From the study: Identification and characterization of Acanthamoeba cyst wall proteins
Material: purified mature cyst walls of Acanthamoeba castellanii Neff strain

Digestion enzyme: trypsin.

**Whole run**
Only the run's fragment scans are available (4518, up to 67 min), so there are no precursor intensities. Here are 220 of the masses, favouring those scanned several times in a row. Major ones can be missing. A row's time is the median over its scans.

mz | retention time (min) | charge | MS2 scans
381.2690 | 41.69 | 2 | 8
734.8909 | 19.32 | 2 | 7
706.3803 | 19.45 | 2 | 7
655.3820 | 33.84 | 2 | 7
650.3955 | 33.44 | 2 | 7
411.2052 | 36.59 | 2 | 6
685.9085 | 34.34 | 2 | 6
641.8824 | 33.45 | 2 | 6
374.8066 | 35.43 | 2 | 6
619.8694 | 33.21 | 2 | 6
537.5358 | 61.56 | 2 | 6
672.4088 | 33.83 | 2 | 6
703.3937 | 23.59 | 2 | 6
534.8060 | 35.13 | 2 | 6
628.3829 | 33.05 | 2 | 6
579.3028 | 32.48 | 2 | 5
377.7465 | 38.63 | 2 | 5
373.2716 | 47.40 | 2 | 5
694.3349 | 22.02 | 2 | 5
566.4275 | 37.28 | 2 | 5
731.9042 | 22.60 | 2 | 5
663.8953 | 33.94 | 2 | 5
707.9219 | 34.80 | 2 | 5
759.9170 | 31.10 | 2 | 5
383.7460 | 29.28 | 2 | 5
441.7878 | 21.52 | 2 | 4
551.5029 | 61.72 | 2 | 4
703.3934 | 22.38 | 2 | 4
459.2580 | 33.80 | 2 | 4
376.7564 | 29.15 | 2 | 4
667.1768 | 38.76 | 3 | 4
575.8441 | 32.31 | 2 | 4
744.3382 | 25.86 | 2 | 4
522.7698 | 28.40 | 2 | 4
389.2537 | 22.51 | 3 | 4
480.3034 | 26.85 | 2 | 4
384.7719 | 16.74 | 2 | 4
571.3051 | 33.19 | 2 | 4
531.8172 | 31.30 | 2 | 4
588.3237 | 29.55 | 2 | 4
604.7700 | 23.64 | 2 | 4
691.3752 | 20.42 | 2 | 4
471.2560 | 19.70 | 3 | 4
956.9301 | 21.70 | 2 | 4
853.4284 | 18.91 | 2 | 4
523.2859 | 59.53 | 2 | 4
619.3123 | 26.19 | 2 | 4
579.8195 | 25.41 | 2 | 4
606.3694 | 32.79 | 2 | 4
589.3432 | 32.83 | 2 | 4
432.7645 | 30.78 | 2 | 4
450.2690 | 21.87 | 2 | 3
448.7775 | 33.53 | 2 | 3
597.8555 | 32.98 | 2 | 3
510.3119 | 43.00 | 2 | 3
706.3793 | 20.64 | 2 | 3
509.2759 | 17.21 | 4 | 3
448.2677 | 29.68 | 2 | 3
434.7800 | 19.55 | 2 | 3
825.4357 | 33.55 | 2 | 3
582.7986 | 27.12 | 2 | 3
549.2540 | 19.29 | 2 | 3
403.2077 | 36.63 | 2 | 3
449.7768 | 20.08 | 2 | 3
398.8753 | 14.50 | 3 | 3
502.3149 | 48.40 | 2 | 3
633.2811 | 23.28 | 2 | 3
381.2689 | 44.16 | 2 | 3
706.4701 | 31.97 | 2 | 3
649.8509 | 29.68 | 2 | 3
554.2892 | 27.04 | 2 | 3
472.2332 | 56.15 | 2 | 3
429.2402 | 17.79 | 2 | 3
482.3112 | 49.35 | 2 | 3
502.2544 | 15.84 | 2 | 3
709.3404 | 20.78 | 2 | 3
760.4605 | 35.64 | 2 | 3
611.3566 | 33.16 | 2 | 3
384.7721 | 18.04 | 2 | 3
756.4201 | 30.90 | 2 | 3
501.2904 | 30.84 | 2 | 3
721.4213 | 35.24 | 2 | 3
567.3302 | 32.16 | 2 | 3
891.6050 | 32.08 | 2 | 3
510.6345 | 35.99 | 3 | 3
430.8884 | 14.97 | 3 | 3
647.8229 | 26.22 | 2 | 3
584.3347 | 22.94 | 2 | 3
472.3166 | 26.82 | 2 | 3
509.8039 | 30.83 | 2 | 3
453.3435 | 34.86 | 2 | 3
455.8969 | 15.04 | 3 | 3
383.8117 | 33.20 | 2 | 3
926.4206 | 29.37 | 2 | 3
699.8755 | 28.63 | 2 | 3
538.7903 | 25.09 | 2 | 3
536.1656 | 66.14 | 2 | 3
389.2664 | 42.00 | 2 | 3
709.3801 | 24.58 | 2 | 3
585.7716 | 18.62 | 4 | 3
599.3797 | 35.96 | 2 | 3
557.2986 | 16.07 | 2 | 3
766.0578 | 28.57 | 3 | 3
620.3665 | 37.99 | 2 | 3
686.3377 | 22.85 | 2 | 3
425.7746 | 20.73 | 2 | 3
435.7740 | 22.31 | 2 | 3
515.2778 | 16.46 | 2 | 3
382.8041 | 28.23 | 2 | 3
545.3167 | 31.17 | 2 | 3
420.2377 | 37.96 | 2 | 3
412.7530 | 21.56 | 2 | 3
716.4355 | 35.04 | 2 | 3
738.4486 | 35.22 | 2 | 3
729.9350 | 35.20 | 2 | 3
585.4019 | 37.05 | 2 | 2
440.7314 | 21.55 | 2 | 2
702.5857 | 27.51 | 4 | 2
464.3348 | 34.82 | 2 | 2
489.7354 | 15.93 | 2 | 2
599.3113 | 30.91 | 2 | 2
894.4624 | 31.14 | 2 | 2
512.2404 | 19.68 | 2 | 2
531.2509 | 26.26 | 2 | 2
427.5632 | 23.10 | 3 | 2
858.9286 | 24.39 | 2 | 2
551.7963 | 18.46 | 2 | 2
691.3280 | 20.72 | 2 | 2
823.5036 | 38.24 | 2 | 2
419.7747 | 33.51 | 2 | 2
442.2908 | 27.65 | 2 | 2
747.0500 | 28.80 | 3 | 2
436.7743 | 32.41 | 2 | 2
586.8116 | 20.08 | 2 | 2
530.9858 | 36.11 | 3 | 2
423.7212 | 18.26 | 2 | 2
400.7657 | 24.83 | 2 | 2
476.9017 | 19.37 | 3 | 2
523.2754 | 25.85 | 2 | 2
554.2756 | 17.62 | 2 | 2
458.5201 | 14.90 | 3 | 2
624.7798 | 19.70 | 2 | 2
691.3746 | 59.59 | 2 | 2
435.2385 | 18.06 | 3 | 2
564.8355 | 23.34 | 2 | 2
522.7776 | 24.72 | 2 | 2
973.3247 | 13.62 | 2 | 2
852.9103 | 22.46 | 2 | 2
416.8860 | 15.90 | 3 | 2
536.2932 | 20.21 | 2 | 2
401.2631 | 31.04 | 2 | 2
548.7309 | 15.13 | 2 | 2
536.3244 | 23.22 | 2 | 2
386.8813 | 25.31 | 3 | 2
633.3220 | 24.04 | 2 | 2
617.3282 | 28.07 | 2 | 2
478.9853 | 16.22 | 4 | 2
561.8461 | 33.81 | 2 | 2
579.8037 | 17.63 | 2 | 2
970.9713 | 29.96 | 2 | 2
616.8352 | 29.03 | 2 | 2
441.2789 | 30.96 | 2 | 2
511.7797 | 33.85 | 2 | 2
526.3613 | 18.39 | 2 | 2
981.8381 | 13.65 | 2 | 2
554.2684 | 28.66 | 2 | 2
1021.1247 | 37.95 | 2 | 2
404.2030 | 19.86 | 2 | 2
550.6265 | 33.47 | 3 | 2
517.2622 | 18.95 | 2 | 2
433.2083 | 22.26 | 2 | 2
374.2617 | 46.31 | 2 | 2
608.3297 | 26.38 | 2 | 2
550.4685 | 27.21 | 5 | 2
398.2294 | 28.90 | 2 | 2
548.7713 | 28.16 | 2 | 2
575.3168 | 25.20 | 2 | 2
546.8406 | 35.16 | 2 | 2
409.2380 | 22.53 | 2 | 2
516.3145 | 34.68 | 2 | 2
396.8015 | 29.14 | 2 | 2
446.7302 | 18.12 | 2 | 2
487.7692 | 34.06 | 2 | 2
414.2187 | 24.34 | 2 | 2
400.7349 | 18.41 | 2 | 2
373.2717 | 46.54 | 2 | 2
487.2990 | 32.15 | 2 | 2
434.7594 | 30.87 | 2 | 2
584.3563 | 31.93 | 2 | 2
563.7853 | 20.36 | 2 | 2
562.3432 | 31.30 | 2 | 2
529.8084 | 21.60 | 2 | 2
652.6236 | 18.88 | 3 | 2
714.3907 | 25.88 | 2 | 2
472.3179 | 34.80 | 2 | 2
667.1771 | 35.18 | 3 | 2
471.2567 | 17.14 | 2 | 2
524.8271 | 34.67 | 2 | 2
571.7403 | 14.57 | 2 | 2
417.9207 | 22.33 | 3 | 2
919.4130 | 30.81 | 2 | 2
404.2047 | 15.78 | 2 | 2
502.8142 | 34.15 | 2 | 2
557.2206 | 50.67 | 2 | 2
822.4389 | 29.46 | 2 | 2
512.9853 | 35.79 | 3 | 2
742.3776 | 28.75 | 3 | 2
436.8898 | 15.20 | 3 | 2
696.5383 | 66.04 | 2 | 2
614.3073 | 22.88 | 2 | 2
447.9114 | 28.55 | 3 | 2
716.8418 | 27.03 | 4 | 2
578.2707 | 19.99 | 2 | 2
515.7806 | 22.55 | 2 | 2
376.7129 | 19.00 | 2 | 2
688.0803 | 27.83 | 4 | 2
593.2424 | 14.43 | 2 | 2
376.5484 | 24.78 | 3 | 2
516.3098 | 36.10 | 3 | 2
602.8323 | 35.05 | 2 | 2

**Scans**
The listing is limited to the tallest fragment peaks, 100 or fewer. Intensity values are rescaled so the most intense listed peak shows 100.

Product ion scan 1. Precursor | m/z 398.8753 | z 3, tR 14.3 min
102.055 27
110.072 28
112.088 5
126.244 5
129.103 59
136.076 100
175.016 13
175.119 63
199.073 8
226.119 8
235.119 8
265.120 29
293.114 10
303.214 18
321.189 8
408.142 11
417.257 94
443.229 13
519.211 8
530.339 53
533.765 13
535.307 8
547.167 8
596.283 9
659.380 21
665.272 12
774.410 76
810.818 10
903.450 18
Peak annotations: 102.055 imm(E) | 112.088 imm(R-NH3) | 136.076 imm(Y) | 175.119 y1 | 265.120 internal YE-CO | 293.114 internal YE | 303.214 y2 | 321.189 y5-H2O++ | 408.142 internal YED | 417.257 y3 | 443.229 y7-H2O++ | 519.211 b4-NH3 | 530.339 y4 | 533.765 y8++ | 659.380 y5 | 665.272 b5 | 774.410 y6 | 903.450 y7
Best match: KYEDEINKR
Assignment confidence: 0.99

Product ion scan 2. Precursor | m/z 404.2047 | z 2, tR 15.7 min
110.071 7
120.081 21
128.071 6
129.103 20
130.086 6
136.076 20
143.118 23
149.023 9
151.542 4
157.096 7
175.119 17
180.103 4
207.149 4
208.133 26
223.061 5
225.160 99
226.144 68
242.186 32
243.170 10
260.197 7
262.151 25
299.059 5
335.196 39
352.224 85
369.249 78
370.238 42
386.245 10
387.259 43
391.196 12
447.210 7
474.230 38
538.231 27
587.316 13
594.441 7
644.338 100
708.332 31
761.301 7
Peak annotations: 129.103 a2 | 157.096 b2 | 175.119 y1 | 242.186 a3 | 262.151 y2 | 391.196 y3 | 474.230 y4-CH4SO | 538.231 y4 | 587.316 y5-CH4SO | 644.338 y6-CH4SO | 708.332 y6
Best match: VGLM(+15.99)ESR
Assignment confidence: 0.99

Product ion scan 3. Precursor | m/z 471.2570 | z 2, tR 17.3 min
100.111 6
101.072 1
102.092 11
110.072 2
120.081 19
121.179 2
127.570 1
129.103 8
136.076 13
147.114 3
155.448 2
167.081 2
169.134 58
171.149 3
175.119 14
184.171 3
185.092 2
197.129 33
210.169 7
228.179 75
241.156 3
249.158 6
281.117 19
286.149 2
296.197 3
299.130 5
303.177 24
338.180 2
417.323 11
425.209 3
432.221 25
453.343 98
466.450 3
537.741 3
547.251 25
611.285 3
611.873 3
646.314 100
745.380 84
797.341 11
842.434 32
Peak annotations: 101.072 imm(Q) | 169.134 a2 | 175.119 y1 | 197.129 b2 | 286.149 y2-NH3 | 296.197 b3 | 303.177 y2 | 432.221 y3 | 547.251 y4 | 646.314 y5 | 745.380 y6 | 842.434 y7
Best match: VPVVDEQR
Assignment confidence: 0.99

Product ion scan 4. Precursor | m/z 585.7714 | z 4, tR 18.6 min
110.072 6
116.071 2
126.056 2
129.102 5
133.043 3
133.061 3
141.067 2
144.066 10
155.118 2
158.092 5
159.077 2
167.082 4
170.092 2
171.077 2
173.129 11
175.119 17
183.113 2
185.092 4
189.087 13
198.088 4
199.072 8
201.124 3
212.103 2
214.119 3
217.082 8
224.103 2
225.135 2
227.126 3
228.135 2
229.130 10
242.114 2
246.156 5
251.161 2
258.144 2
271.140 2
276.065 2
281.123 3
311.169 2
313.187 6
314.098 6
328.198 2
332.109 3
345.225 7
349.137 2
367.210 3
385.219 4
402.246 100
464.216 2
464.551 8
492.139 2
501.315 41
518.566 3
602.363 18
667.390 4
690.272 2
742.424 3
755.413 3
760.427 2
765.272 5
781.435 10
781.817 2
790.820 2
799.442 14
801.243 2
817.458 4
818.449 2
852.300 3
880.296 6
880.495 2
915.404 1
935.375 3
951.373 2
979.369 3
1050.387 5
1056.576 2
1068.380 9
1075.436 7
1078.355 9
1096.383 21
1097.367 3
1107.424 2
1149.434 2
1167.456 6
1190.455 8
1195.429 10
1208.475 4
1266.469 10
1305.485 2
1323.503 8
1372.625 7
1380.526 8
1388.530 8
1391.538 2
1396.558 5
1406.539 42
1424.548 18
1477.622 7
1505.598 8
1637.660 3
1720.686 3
Peak annotations: 110.072 imm(H) | 133.043 imm(C(cam)) | 141.067 internal GT-H2O | 158.092 y1-NH3 | 159.077 internal GT | 173.129 internal TV-CO | 175.119 y1 | 183.113 internal TV-H2O | 189.087 a2 | 199.072 b2-H2O | 201.124 internal TV | 214.119 internal VGG | 217.082 b2 | 228.135 internal VAG | 229.130 y2-NH3 | 246.156 y2 | 251.161 y5++ | 258.144 internal GTV | 276.065 internal DC(+57.02) | 314.098 b3-H2O | 328.198 y3-NH3 | 332.109 b3 | 345.225 y3 | 385.219 y4-NH3 | 402.246 y4 | 492.139 b4 | 501.315 y5 | 602.363 y6 | 742.424 y8-H2O | 760.427 y8 | 781.817 b16-H2O++ | 790.820 b16++ | 799.442 y9-H2O | 801.243 b7 | 817.458 y9 | 1056.576 y12-H2O | 1068.380 a10 | 1078.355 b10-H2O | 1096.383 b10 | 1305.485 b13-H2O | 1323.503 b13 | 1396.558 a14 | 1406.539 b14-H2O | 1424.548 b14 | 1505.598 b15-H2O | 1637.660 b17 | 1720.686 b18-H2O
Best match: DTDC(+57.02)N(+0.98)GHGTHVAGTVGGTTVGVAR
Assignment confidence: 0.95

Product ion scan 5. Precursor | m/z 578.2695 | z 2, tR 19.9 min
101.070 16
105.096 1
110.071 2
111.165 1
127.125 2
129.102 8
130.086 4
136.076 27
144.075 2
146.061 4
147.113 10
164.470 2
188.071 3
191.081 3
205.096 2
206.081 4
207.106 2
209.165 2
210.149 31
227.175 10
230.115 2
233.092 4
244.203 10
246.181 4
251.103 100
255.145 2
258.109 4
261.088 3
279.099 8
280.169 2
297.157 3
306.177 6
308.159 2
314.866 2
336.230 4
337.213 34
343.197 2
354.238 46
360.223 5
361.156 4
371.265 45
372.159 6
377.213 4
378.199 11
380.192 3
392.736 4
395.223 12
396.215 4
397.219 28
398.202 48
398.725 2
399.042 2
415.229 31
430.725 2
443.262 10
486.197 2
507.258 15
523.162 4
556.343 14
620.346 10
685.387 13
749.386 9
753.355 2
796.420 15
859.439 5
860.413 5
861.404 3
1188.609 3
Peak annotations: 101.070 imm(Q) | 129.102 y1-H2O | 130.086 y1-NH3 | 136.076 imm(Y) | 147.113 y1 | 246.181 y2 | 251.103 a2 | 261.088 b2-H2O | 279.099 b2 | 343.197 y3-NH3 | 360.223 y3 | 361.156 internal M(+15.99)NV | 443.262 y4-CH4SO | 507.258 y4 | 556.343 y5-CH4SO | 620.346 y5 | 685.387 y6-CH4SO | 749.386 y6 | 859.439 y7-H2O | 860.413 y7-NH3
Best match: DYQELM(+15.99)NVK
Assignment confidence: 0.99

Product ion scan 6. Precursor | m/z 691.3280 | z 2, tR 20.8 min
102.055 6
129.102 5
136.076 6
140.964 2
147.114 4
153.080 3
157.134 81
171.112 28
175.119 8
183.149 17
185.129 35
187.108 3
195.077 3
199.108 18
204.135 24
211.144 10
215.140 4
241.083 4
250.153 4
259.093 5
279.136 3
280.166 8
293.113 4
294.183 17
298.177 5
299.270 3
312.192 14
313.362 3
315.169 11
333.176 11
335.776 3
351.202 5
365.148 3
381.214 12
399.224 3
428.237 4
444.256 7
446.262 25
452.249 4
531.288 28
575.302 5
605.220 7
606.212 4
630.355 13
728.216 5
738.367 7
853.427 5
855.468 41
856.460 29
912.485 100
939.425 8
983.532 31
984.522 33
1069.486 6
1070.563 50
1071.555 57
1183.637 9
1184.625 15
Peak annotations: 102.055 imm(E) | 129.102 y1-H2O | 136.076 imm(Y) | 147.114 y1 | 157.134 a2 | 185.129 b2 | 187.108 y2-NH3 | 204.135 y2 | 315.169 y3-H2O | 333.176 y3 | 365.148 internal SNY | 446.262 y4 | 575.302 y5 | 738.367 y6
Best match: ALEESNYELEGK
Assignment confidence: 0.99

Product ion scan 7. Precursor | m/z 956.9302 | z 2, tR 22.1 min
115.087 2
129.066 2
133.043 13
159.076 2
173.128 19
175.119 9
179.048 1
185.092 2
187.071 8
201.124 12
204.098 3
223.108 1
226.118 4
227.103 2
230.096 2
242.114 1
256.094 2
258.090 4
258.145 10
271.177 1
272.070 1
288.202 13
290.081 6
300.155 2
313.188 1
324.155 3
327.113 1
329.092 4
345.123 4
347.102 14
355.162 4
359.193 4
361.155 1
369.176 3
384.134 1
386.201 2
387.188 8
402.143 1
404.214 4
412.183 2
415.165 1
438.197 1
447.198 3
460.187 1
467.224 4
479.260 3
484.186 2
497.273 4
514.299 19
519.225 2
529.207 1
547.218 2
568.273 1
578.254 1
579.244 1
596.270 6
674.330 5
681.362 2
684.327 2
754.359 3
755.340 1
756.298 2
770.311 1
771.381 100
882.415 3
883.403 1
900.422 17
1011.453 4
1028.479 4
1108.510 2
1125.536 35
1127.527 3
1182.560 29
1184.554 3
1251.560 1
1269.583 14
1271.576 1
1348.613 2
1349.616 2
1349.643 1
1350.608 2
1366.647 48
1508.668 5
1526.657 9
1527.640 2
Peak annotations: 133.043 imm(C(cam)) | 159.076 internal GE-CO | 173.128 a2 | 175.119 y1 | 185.092 internal PS | 187.071 internal GE | 201.124 b2 | 226.118 internal PQ | 227.103 internal EP | 230.096 internal C(+57.02)P-CO | 242.114 internal PSG | 258.090 internal C(+57.02)P | 258.145 b3 | 271.177 y2-NH3 | 272.070 internal EC(+57.02)-H2O | 288.202 y2 | 290.081 internal EC(+57.02) | 300.155 internal LGE | 327.113 internal C(+57.02)PS-H2O | 329.092 internal GEC(+57.02)-H2O | 345.123 internal C(+57.02)PS | 347.102 internal GEC(+57.02) | 355.162 internal PQE | 359.193 a4 | 369.176 b4-H2O | 387.188 b4 | 402.143 internal C(+57.02)PSG | 412.183 internal GPQE | 460.187 internal LGEC(+57.02) | 467.224 internal PSGPQ | 484.186 internal EPC(+57.02)P | 497.273 y4-NH3 | 514.299 y4 | 519.225 a5 | 529.207 b5-H2O | 547.218 b5 | 596.270 internal PSGPQE | 674.330 y5 | 754.359 y6-NH3 | 770.311 b8-H2O | 771.381 y6 | 882.415 y7-H2O | 883.403 y7-NH3 | 900.422 y7 | 1011.453 y8-NH3 | 1028.479 y8 | 1108.510 y9-NH3 | 1125.536 y9 | 1182.560 y10 | 1269.583 y11 | 1349.616 y12-NH3 | 1366.647 y12 | 1508.668 y13-H2O
Best match: SLGEC(+57.02)PSGPQEPC(+57.02)PELR
Assignment confidence: 0.99

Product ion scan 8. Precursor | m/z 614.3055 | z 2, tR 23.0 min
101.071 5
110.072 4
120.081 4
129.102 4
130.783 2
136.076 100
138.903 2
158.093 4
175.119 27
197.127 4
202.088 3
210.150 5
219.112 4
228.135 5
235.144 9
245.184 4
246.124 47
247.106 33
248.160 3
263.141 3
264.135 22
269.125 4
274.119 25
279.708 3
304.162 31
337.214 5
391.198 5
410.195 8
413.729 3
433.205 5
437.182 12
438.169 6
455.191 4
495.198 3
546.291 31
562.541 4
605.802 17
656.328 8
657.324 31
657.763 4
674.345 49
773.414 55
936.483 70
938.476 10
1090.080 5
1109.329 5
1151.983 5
Peak annotations: 101.071 a1 | 136.076 imm(Y) | 158.093 y1-NH3 | 175.119 y1 | 228.135 internal VQ | 235.144 internal YV-CO | 263.141 internal YV | 264.135 a2 | 274.119 b2-H2O | 304.162 y2 | 391.198 internal YVQ | 433.205 y3 | 437.182 b3-H2O | 438.169 b3-NH3 | 455.191 b3 | 546.291 y4 | 605.802 precursor-NH3++ | 656.328 y5-H2O | 657.324 y5-NH3 | 674.345 y5 | 773.414 y6 | 936.483 y7
Best match: QYYVQLEER
Assignment confidence: 0.99

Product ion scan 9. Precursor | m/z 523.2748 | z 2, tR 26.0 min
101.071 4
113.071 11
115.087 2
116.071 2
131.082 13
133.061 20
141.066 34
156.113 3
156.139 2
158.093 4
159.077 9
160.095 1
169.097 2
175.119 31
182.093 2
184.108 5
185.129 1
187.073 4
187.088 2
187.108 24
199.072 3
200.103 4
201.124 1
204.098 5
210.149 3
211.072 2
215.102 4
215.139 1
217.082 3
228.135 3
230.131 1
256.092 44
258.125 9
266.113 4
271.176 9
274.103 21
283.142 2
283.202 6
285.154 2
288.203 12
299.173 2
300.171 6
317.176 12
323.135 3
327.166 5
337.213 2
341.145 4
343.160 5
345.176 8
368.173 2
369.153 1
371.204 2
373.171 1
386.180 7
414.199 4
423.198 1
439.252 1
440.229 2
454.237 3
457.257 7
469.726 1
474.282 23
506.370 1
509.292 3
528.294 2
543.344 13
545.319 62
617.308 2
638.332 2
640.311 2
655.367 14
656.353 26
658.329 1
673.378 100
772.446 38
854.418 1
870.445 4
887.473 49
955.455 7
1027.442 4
Peak annotations: 101.071 imm(Q) | 131.082 a2 | 141.066 b2-H2O | 158.093 y1-NH3 | 159.077 b2 | 175.119 y1 | 187.108 internal DV-CO | 199.072 internal TD-H2O | 200.103 internal QA | 215.102 internal DV | 217.082 internal TD | 228.135 internal VQ | 230.131 internal AW-CO | 256.092 b3-H2O | 258.125 internal AW | 271.176 y2-NH3 | 274.103 b3 | 288.203 y2 | 299.173 internal VQA | 300.171 internal WI | 343.160 internal DVQ | 345.176 a4 | 373.171 b4 | 386.180 internal QAW | 414.199 internal DVQA | 457.257 y3-NH3 | 474.282 y3 | 528.294 y4-NH3 | 545.319 y4 | 656.353 y5-NH3 | 673.378 y5 | 772.446 y6 | 870.445 y7-NH3 | 887.473 y7
Best match: GTDVQAWIR
Assignment confidence: 0.99

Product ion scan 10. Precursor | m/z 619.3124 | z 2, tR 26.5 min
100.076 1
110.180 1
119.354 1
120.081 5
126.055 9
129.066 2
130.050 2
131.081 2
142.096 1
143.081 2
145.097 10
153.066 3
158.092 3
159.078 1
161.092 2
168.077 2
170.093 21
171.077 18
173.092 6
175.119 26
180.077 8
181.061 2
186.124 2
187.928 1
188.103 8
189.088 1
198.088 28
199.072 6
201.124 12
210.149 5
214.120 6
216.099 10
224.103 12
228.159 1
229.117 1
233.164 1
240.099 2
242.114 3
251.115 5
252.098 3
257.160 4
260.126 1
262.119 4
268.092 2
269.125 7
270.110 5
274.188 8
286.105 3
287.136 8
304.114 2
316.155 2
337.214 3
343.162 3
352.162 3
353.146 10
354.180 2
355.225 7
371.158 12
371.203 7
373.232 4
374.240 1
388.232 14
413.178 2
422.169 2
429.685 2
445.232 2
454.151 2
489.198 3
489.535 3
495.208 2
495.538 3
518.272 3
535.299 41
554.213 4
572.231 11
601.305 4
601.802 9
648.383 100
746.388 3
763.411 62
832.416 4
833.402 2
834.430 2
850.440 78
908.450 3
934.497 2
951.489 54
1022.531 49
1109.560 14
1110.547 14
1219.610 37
Peak annotations: 120.081 imm(F) | 131.081 internal SA-CO | 145.097 internal AT-CO | 158.092 y1-NH3 | 159.078 internal SA | 161.092 internal TS-CO | 171.077 internal TS-H2O | 173.092 internal AT | 175.119 y1 | 186.124 internal NV-CO | 188.103 a2 | 189.088 internal TS | 198.088 b2-H2O | 199.072 b2-NH3 | 201.124 internal DL-CO | 214.120 internal NV | 216.099 b2 | 229.117 internal DL | 242.114 internal SAT-H2O | 257.160 y2-NH3 | 260.126 internal SAT | 262.119 internal FN | 269.125 b3-H2O | 270.110 b3-NH3 | 274.188 y2 | 286.105 internal TSD-H2O | 287.136 b3 | 304.114 internal TSD | 371.158 b4-NH3 | 371.203 y3-NH3 | 388.232 y3 | 518.272 y4-NH3 | 535.299 y4 | 572.231 b6-H2O | 648.383 y5 | 746.388 y6-NH3 | 763.411 y6 | 850.440 y7 | 951.489 y8 | 1022.531 y9 | 1109.560 y10
Best match: QSATSDLFNVR
Assignment confidence: 0.99

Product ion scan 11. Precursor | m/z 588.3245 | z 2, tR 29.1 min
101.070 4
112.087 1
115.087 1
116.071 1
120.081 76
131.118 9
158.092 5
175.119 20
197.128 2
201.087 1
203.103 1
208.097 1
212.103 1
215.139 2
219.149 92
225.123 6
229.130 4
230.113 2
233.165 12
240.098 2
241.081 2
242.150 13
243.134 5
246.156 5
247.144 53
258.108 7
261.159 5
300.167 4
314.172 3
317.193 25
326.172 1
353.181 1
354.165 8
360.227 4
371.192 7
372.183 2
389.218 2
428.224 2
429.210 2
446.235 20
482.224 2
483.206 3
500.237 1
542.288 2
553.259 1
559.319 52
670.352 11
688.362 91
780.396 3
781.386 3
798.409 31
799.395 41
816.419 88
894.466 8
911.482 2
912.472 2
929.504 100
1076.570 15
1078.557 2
Peak annotations: 101.070 imm(Q) | 112.087 imm(R-NH3) | 120.081 imm(F) | 158.092 y1-NH3 | 175.119 y1 | 201.087 internal EA | 215.139 internal EL-CO | 219.149 a2 | 225.123 internal EL-H2O | 229.130 b2-H2O | 230.113 internal QE-CO | 233.165 internal FL-CO | 240.098 internal QE-H2O | 242.150 internal LQ | 243.134 internal EL | 246.156 y2 | 247.144 b2 | 258.108 internal QE | 261.159 internal FL | 300.167 y3-NH3 | 314.172 internal LEA | 317.193 y3 | 353.181 internal LQE-H2O | 360.227 b3 | 371.192 internal LQE | 389.218 internal FLQ | 428.224 y4-H2O | 429.210 y4-NH3 | 446.235 y4 | 500.237 internal QELE | 542.288 y5-NH3 | 559.319 y5 | 670.352 y6-H2O | 688.362 y6 | 798.409 y7-H2O | 799.395 y7-NH3 | 816.419 y7 | 929.504 y8 | 1076.570 y9
Best match: VFLQELEAAR
Assignment confidence: 0.99

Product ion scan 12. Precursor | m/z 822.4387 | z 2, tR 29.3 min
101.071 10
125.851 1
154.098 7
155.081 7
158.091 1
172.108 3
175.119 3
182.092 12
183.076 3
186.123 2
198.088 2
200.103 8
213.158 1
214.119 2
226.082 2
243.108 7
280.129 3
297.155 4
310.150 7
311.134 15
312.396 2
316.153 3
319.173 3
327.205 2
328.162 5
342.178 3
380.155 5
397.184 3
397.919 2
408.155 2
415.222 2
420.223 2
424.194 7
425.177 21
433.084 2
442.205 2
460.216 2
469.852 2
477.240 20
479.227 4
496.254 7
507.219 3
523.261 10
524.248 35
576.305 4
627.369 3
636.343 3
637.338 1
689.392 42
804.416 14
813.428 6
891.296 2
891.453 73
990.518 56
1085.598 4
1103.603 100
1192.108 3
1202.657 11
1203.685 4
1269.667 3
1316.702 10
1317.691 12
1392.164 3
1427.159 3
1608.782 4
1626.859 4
Peak annotations: 101.071 a1 | 158.091 y1-NH3 | 172.108 a2 | 175.119 y1 | 182.092 b2-H2O | 183.076 b2-NH3 | 186.123 internal NV-CO | 200.103 b2 | 213.158 internal VL | 214.119 internal NV | 243.108 internal QN | 310.150 b3-H2O | 311.134 b3-NH3 | 316.153 internal SDL | 319.173 y3 | 328.162 b3 | 342.178 internal QNV | 420.223 y4 | 424.194 b4-H2O | 425.177 b4-NH3 | 442.205 b4 | 460.216 y5-NH3 | 477.240 y5 | 523.261 b5-H2O | 524.248 b5-NH3 | 576.305 y6 | 636.343 b6-H2O | 637.338 b6-NH3 | 689.392 y7 | 804.416 y8 | 813.428 precursor-H2O++ | 891.453 y9 | 990.518 y10 | 1085.598 y11-H2O | 1103.603 y11 | 1202.657 y12 | 1316.702 y13
Best match: QAQNVLVSDLVGTSGR
Assignment confidence: 0.99

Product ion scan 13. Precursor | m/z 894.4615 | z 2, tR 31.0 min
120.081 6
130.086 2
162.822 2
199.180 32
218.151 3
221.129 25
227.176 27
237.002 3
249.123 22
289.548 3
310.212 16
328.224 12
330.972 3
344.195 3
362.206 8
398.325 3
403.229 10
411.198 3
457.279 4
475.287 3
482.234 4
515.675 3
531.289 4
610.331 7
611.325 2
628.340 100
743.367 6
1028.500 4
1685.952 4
Peak annotations: 120.081 imm(F) | 130.086 y1-NH3 | 199.180 a2 | 218.151 y2 | 221.129 internal TF-CO | 227.176 b2 | 249.123 internal TF | 310.212 b3-H2O | 328.224 b3 | 344.195 internal ITF-H2O | 362.206 internal ITF | 403.229 y4 | 411.198 internal PGAGQ | 457.279 b4-H2O | 475.287 b4 | 482.234 internal PGAGQA | 531.289 y6 | 628.340 y7 | 743.367 y8
Best match: IITFIDDNLDPGAGQAK
Assignment confidence: 0.99

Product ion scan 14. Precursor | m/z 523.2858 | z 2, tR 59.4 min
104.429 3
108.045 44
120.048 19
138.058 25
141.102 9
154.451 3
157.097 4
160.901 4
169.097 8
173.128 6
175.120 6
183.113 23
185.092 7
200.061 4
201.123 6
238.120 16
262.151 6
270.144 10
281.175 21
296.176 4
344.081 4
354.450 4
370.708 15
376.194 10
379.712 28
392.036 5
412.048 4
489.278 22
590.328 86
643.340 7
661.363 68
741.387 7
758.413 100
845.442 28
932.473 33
Peak annotations: 141.102 internal PA-CO | 157.097 internal SP-CO | 169.097 internal PA | 173.128 a2 | 175.120 y1 | 183.113 b2-H2O | 185.092 internal SP | 201.123 b2 | 262.151 y2 | 270.144 b3-H2O | 370.708 y7-H2O++ | 376.194 y3 | 379.712 y7++ | 489.278 y4 | 590.328 y5 | 661.363 y6 | 741.387 y7-NH3 | 758.413 y7 | 845.442 y8 | 932.473 y9
Best match: LSSPATLNSR
Assignment confidence: 0.99

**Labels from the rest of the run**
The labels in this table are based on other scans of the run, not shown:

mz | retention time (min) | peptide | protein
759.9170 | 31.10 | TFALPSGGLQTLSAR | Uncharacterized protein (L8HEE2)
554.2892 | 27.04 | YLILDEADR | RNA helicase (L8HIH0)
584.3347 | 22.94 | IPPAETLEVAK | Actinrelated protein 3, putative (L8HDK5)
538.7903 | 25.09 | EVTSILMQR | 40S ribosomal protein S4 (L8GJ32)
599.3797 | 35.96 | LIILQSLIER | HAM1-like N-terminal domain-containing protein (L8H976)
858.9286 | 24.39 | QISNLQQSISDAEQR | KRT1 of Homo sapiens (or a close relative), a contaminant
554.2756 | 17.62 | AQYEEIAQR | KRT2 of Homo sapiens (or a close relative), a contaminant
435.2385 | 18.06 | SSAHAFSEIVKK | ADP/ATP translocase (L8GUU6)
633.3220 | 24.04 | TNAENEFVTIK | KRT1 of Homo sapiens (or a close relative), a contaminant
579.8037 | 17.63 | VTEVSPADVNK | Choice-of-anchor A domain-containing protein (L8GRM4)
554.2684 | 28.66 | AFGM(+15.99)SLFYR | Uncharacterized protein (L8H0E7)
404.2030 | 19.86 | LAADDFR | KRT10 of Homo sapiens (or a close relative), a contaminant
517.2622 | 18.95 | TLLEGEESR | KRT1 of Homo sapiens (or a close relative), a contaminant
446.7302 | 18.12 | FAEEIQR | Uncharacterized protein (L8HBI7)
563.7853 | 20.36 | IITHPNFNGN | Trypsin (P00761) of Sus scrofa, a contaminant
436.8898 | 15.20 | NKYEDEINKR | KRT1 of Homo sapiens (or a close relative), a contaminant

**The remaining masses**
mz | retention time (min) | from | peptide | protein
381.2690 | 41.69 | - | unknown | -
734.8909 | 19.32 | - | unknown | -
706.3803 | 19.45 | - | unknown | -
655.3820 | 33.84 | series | likely an ethoxylated polymer, one of a series with steps of C2H4O | -
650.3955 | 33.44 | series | likely an ethoxylated polymer, one of a series with steps of C2H4O | -
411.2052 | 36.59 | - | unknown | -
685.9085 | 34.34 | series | likely an ethoxylated polymer, one of a series with steps of C2H4O | -
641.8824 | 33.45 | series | likely an ethoxylated polymer, one of a series with steps of C2H4O | -
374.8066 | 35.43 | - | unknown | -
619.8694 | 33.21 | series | likely an ethoxylated polymer, one of a series with steps of C2H4O | -
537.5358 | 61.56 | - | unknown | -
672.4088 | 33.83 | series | likely an ethoxylated polymer, one of a series with steps of C2H4O | -
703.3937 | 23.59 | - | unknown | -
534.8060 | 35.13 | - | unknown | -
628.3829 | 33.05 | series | likely an ethoxylated polymer, one of a series with steps of C2H4O | -
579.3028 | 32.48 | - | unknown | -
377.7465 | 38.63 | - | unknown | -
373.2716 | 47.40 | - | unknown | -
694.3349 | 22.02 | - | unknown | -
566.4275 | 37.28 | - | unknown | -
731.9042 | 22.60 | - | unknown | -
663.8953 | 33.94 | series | likely an ethoxylated polymer, one of a series with steps of C2H4O | -
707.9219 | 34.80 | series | likely an ethoxylated polymer, one of a series with steps of C2H4O | -
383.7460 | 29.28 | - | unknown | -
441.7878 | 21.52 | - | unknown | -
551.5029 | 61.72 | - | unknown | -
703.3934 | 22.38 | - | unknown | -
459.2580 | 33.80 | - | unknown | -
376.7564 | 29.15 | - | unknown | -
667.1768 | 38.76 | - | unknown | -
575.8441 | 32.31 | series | likely an ethoxylated polymer, one of a series with steps of C2H4O | -
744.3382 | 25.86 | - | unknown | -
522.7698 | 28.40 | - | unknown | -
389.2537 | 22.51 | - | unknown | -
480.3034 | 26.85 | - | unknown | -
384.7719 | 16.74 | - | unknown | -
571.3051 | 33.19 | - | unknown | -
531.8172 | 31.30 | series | likely an ethoxylated polymer, one of a series with steps of C2H4O | -
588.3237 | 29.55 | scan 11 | VFLQELEAAR | Arp2/3 complex 34 kDa subunit (L8GWZ2)
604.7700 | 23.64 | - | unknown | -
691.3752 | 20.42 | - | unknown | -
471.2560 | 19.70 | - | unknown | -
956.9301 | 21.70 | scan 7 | SLGEC(+57.02)PSGPQEPC(+57.02)PELR | Kazaltype serine protease inhibitor domain containing protein (L8HL02)
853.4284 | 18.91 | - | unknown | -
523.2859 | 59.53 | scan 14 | LSSPATLNSR | Trypsin (P00761) of Sus scrofa, a contaminant
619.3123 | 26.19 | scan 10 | QSATSDLFNVR | Carbohydrate binding domain cbm49 protein (L8GK98)
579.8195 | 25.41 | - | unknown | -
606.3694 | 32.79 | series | likely an ethoxylated polymer, one of a series with steps of C2H4O | -
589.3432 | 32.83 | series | likely an ethoxylated polymer, one of a series with steps of C2H4O | -
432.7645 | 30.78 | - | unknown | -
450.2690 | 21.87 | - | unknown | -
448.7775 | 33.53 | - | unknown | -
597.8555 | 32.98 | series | likely an ethoxylated polymer, one of a series with steps of C2H4O | -
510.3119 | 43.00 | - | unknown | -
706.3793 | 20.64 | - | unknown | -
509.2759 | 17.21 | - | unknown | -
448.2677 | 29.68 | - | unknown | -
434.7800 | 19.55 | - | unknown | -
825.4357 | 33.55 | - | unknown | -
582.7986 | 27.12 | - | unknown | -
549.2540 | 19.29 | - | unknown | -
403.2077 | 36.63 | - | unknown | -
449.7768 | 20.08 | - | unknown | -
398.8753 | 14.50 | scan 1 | KYEDEINKR | KRT1 of Homo sapiens (or a close relative), a contaminant
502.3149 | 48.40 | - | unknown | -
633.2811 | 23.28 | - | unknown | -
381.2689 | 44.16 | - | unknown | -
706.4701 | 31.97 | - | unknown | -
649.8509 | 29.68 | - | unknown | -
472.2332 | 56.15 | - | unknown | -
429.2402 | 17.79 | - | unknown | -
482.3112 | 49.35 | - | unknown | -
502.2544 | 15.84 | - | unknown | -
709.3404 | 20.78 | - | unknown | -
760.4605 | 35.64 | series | likely an ethoxylated polymer, one of a series with steps of C2H4O | -
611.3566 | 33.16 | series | likely an ethoxylated polymer, one of a series with steps of C2H4O | -
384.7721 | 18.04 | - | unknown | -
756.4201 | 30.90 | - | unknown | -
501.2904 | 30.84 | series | likely an ethoxylated polymer, one of a series with steps of C2H4O | -
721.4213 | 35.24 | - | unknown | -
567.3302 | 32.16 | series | likely an ethoxylated polymer, one of a series with steps of C2H4O | -
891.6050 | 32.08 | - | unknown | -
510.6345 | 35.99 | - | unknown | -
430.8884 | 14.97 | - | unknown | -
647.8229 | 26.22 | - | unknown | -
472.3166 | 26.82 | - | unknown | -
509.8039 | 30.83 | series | likely an ethoxylated polymer, one of a series with steps of C2H4O | -
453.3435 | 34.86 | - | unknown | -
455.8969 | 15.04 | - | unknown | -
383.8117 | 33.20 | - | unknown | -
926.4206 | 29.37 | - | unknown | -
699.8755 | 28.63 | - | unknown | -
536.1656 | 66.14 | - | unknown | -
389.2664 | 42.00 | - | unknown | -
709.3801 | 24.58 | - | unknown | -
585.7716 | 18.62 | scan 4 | DTDC(+57.02)N(+0.98)GHGTHVAGTVGGTTVGVAR | Peptidase S8 and S53 subtilisin kexin sedolisin, putative (L8GSQ9)
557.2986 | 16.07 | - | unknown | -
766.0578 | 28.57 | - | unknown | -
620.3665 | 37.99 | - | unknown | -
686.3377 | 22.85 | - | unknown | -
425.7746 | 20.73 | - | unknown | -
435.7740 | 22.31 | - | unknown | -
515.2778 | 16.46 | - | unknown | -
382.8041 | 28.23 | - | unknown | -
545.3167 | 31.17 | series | likely an ethoxylated polymer, one of a series with steps of C2H4O | -
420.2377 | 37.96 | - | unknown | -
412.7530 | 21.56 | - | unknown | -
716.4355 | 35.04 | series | likely an ethoxylated polymer, one of a series with steps of C2H4O | -
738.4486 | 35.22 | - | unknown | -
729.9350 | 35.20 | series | likely an ethoxylated polymer, one of a series with steps of C2H4O | -
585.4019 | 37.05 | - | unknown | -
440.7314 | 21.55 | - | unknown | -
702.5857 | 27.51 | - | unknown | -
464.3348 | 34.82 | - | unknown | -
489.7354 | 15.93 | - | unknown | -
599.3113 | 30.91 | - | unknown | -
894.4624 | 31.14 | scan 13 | IITFIDDNLDPGAGQAK | Cell wall anchor domain containing protein (L8GUW8)
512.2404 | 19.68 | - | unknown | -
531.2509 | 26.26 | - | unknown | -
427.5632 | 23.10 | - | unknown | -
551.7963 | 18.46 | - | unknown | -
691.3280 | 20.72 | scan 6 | ALEESNYELEGK | KRT10 of Homo sapiens (or a close relative), a contaminant
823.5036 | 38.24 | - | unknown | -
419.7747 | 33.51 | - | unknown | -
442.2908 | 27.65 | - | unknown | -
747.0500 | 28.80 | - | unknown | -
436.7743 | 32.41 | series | likely an ethoxylated polymer, one of a series with steps of C2H4O | -
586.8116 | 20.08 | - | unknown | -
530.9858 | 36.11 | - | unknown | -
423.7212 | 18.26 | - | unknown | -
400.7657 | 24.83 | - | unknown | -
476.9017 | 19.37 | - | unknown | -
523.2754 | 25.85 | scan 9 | GTDVQAWIR | LYZ of Gallus gallus, a contaminant
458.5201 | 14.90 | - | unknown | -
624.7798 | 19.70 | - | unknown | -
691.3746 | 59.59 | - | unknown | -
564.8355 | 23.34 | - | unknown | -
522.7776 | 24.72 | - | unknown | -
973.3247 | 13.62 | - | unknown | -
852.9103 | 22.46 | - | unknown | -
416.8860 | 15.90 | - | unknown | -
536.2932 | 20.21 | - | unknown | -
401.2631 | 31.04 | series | likely an ethoxylated polymer, one of a series with steps of C2H4O | -
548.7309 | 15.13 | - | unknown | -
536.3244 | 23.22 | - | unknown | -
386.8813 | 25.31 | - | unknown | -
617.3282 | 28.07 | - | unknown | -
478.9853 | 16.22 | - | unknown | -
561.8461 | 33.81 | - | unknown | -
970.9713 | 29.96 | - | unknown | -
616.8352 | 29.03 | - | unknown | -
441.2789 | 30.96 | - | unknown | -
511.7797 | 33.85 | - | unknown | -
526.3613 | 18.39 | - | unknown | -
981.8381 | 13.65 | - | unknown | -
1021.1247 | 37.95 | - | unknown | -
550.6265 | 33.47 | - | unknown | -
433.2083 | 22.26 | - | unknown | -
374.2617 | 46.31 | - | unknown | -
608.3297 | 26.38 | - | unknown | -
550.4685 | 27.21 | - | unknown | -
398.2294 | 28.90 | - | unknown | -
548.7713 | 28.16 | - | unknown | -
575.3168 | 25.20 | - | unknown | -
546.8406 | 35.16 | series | likely an ethoxylated polymer, one of a series with steps of C2H4O | -
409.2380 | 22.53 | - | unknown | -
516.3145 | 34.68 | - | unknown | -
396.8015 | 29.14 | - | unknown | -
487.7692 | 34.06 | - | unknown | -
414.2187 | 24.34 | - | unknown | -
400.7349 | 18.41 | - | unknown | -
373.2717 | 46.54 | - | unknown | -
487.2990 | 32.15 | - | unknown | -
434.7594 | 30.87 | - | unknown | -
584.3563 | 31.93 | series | likely an ethoxylated polymer, one of a series with steps of C2H4O | -
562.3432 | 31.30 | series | likely an ethoxylated polymer, one of a series with steps of C2H4O | -
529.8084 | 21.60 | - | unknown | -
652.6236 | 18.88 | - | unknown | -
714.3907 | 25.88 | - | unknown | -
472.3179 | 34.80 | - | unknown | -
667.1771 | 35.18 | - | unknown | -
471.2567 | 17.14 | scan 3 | VPVVDEQR | CBS domain containing protein (L8GVX6)
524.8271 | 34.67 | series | likely an ethoxylated polymer, one of a series with steps of C2H4O | -
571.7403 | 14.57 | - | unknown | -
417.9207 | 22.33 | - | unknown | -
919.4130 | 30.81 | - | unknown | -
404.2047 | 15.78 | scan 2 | VGLM(+15.99)ESR | 40S ribosomal protein S4 (L8GJ32)
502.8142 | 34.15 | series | likely an ethoxylated polymer, one of a series with steps of C2H4O | -
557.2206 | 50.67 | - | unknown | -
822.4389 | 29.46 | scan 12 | QAQNVLVSDLVGTSGR | Uncharacterized protein (L8HEE2)
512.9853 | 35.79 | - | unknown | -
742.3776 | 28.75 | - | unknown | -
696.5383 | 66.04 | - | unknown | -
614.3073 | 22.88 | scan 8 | QYYVQLEER | RNA helicase (L8GJC9)
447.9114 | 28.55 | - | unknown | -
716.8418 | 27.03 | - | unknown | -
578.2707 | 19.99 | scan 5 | DYQELM(+15.99)NVK | KRT2 of Homo sapiens (or a close relative), a contaminant
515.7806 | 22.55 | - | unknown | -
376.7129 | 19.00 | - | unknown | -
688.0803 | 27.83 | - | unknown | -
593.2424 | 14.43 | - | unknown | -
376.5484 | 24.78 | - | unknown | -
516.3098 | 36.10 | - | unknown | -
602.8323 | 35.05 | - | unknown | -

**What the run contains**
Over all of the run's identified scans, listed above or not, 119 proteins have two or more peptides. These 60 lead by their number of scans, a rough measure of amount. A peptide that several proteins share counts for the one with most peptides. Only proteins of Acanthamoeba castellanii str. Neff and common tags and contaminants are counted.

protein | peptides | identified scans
Trypsin (P00761, Sus scrofa), a common contaminant | 11 | 56
Keratin, type II cytoskeletal 1 (KRT1, P04264, Homo sapiens), a common contaminant | 33 | 49
Keratin, type I cytoskeletal 10 (KRT10, P13645, Homo sapiens), a common contaminant | 28 | 43
Carbohydrate binding domain cbm49 protein (ACA1_245650, L8GK98) | 6 | 31
Keratin, type II cytoskeletal 2 epidermal (KRT2, P35908, Homo sapiens), a common contaminant | 23 | 29
40S ribosomal protein S4 (ACA1_097000, L8GJ32) | 15 | 25
Peptidase S8 and S53 subtilisin kexin sedolisin, putative (ACA1_223330, L8GSQ9) | 11 | 21
Albumin (ALB, P02769, Bos taurus), a common contaminant | 16 | 17
Eukaryotic translation elongation factor 2, putative (ACA1_220140, L8GT20) | 16 | 17
Arp2/3 complex 34 kDa subunit (ACA1_066000, L8GWZ2) | 13 | 17
Small ribosomal subunit protein eS1 (ACA1_220040, L8GQT3) | 13 | 15
CBS domain containing protein (ACA1_382260, L8GVX6) | 13 | 14
protein-synthesizing GTPase (ACA1_385380, L8H955) | 12 | 14
ADP/ATP translocase (ACA1_128450, L8GUU6) | 10 | 13
Keratin, type II cytoskeletal 5 (KRT5, P13647, Homo sapiens), a common contaminant | 12 | 12
HAM1-like N-terminal domain-containing protein (ACA1_157970, L8H976) | 9 | 12
Actin-1, putative (ACA1_036280, L8HCZ7) | 9 | 12
Keratin, type I cytoskeletal 9 (KRT9, P35527, Homo sapiens), a common contaminant | 11 | 11
dihydrolipoyllysine-residue succinyltransferase (ACA1_320830, L8GT97) | 9 | 11
Uncharacterized protein (ACA1_149440, L8HEE2) | 7 | 11
Elongation factor 1alpha, somatic form, putative (ACA1_138040, L8GZK1) | 7 | 11
Choice-of-anchor A domain-containing protein (ACA1_164810, L8GRM4) | 6 | 11
Kazaltype serine protease inhibitor domain containing protein (ACA1_291610, L8HL02) | 6 | 11
NAD-dependent epimerase/dehydratase domain-containing protein (ACA1_208450, L8GYD3) | 10 | 10
Twinarginine translocation pathway protein, putative (ACA1_068450, L8HFQ2) | 9 | 10
Actinrelated protein 3, putative (ACA1_396540, L8HDK5) | 8 | 10
Eukaryotic porin protein (ACA1_105930, L8GMR7) | 8 | 10
WH2 motif domain containing protein (ACA1_127630, L8GE17) | 8 | 9
Prohibitin (ACA1_291550, L8HJF7) | 8 | 8
RNA helicase (ACA1_349660, L8GJC9) | 7 | 8
RNA helicase (ACA1_054340, L8H7J0) | 7 | 8
peptidylprolyl isomerase (ACA1_325260, L8GPH9) | 6 | 8
Uncharacterized protein (ACA1_253470, L8HAX9) | 6 | 8
Cell wall anchor domain containing protein (ACA1_090200, L8GUW8) | 5 | 8
Keratin, type I cytoskeletal 14 (KRT14, P02533, Homo sapiens), a common contaminant | 7 | 7
Serine proteinase (ACA1_155550, L8H1H6) | 7 | 7
ATP synthase subunit beta (ACA1_367940, L8GXZ0) | 6 | 7
Uncharacterized protein (ACA1_074730, L8HHH3) | 6 | 7
ATP-citrate synthase (ACA1_058740, L8GXB0) | 6 | 6
ATPase with chaperone activity, putative (ACA1_369850, L8GZ67) | 6 | 6
Nucleolar protein 56 (ACA1_180800, L8GDR3) | 6 | 6
Uncharacterized protein (ACA1_174580, L8HHV7) | 6 | 6
Small ribosomal subunit protein uS5 (ACA1_048210, L8GFS4) | 6 | 6
GAMMA CA3 (GAMMA CARBONIC ANHYDRASE 3), putative (ACA1_260080, L8GFM8) | 5 | 6
Lysozyme C (LYZ, P00698, Gallus gallus), a common contaminant | 5 | 5
Nuclease domain containing protein (ACA1_023820, L8GSF0) | 5 | 5
aspartate--tRNA ligase (ACA1_062480, L8GWY1) | 5 | 5
Uncharacterized protein (ACA1_142840, L8HBI7) | 5 | 5
Ribosomal protein L10, putative (ACA1_271380, L8GPQ3) | 5 | 5
rRNA 2'-O-methyltransferase fibrillarin (ACA1_025690, L8GIQ2) | 5 | 5
very-long-chain enoyl-CoA reductase (ACA1_079010, L8GUP0) | 5 | 5
Prohibitin (ACA1_209830, L8GYH4) | 5 | 5
60S ribosomal protein L7a (ACA1_271300, L8GNH8) | 5 | 5
CBS domain containing protein (ACA1_147740, L8GJM0) | 4 | 5
Eukaryotic initiation factor, putative (ACA1_163130, L8H146) | 4 | 5
GAR domain-containing protein (ACA1_158000, L8HCF8) | 4 | 4
Eukaryotic translation initiation factor 3 subunit A (ACA1_218600, L8GSV9) | 4 | 4
Eukaryotic translation initiation factor 3 subunit B (ACA1_233090, L8H3E1) | 4 | 4
T-complex protein 1 subunit gamma (ACA1_064700, L8GYS4) | 4 | 4
PCI domain containing protein (ACA1_288500, L8HHU6) | 4 | 4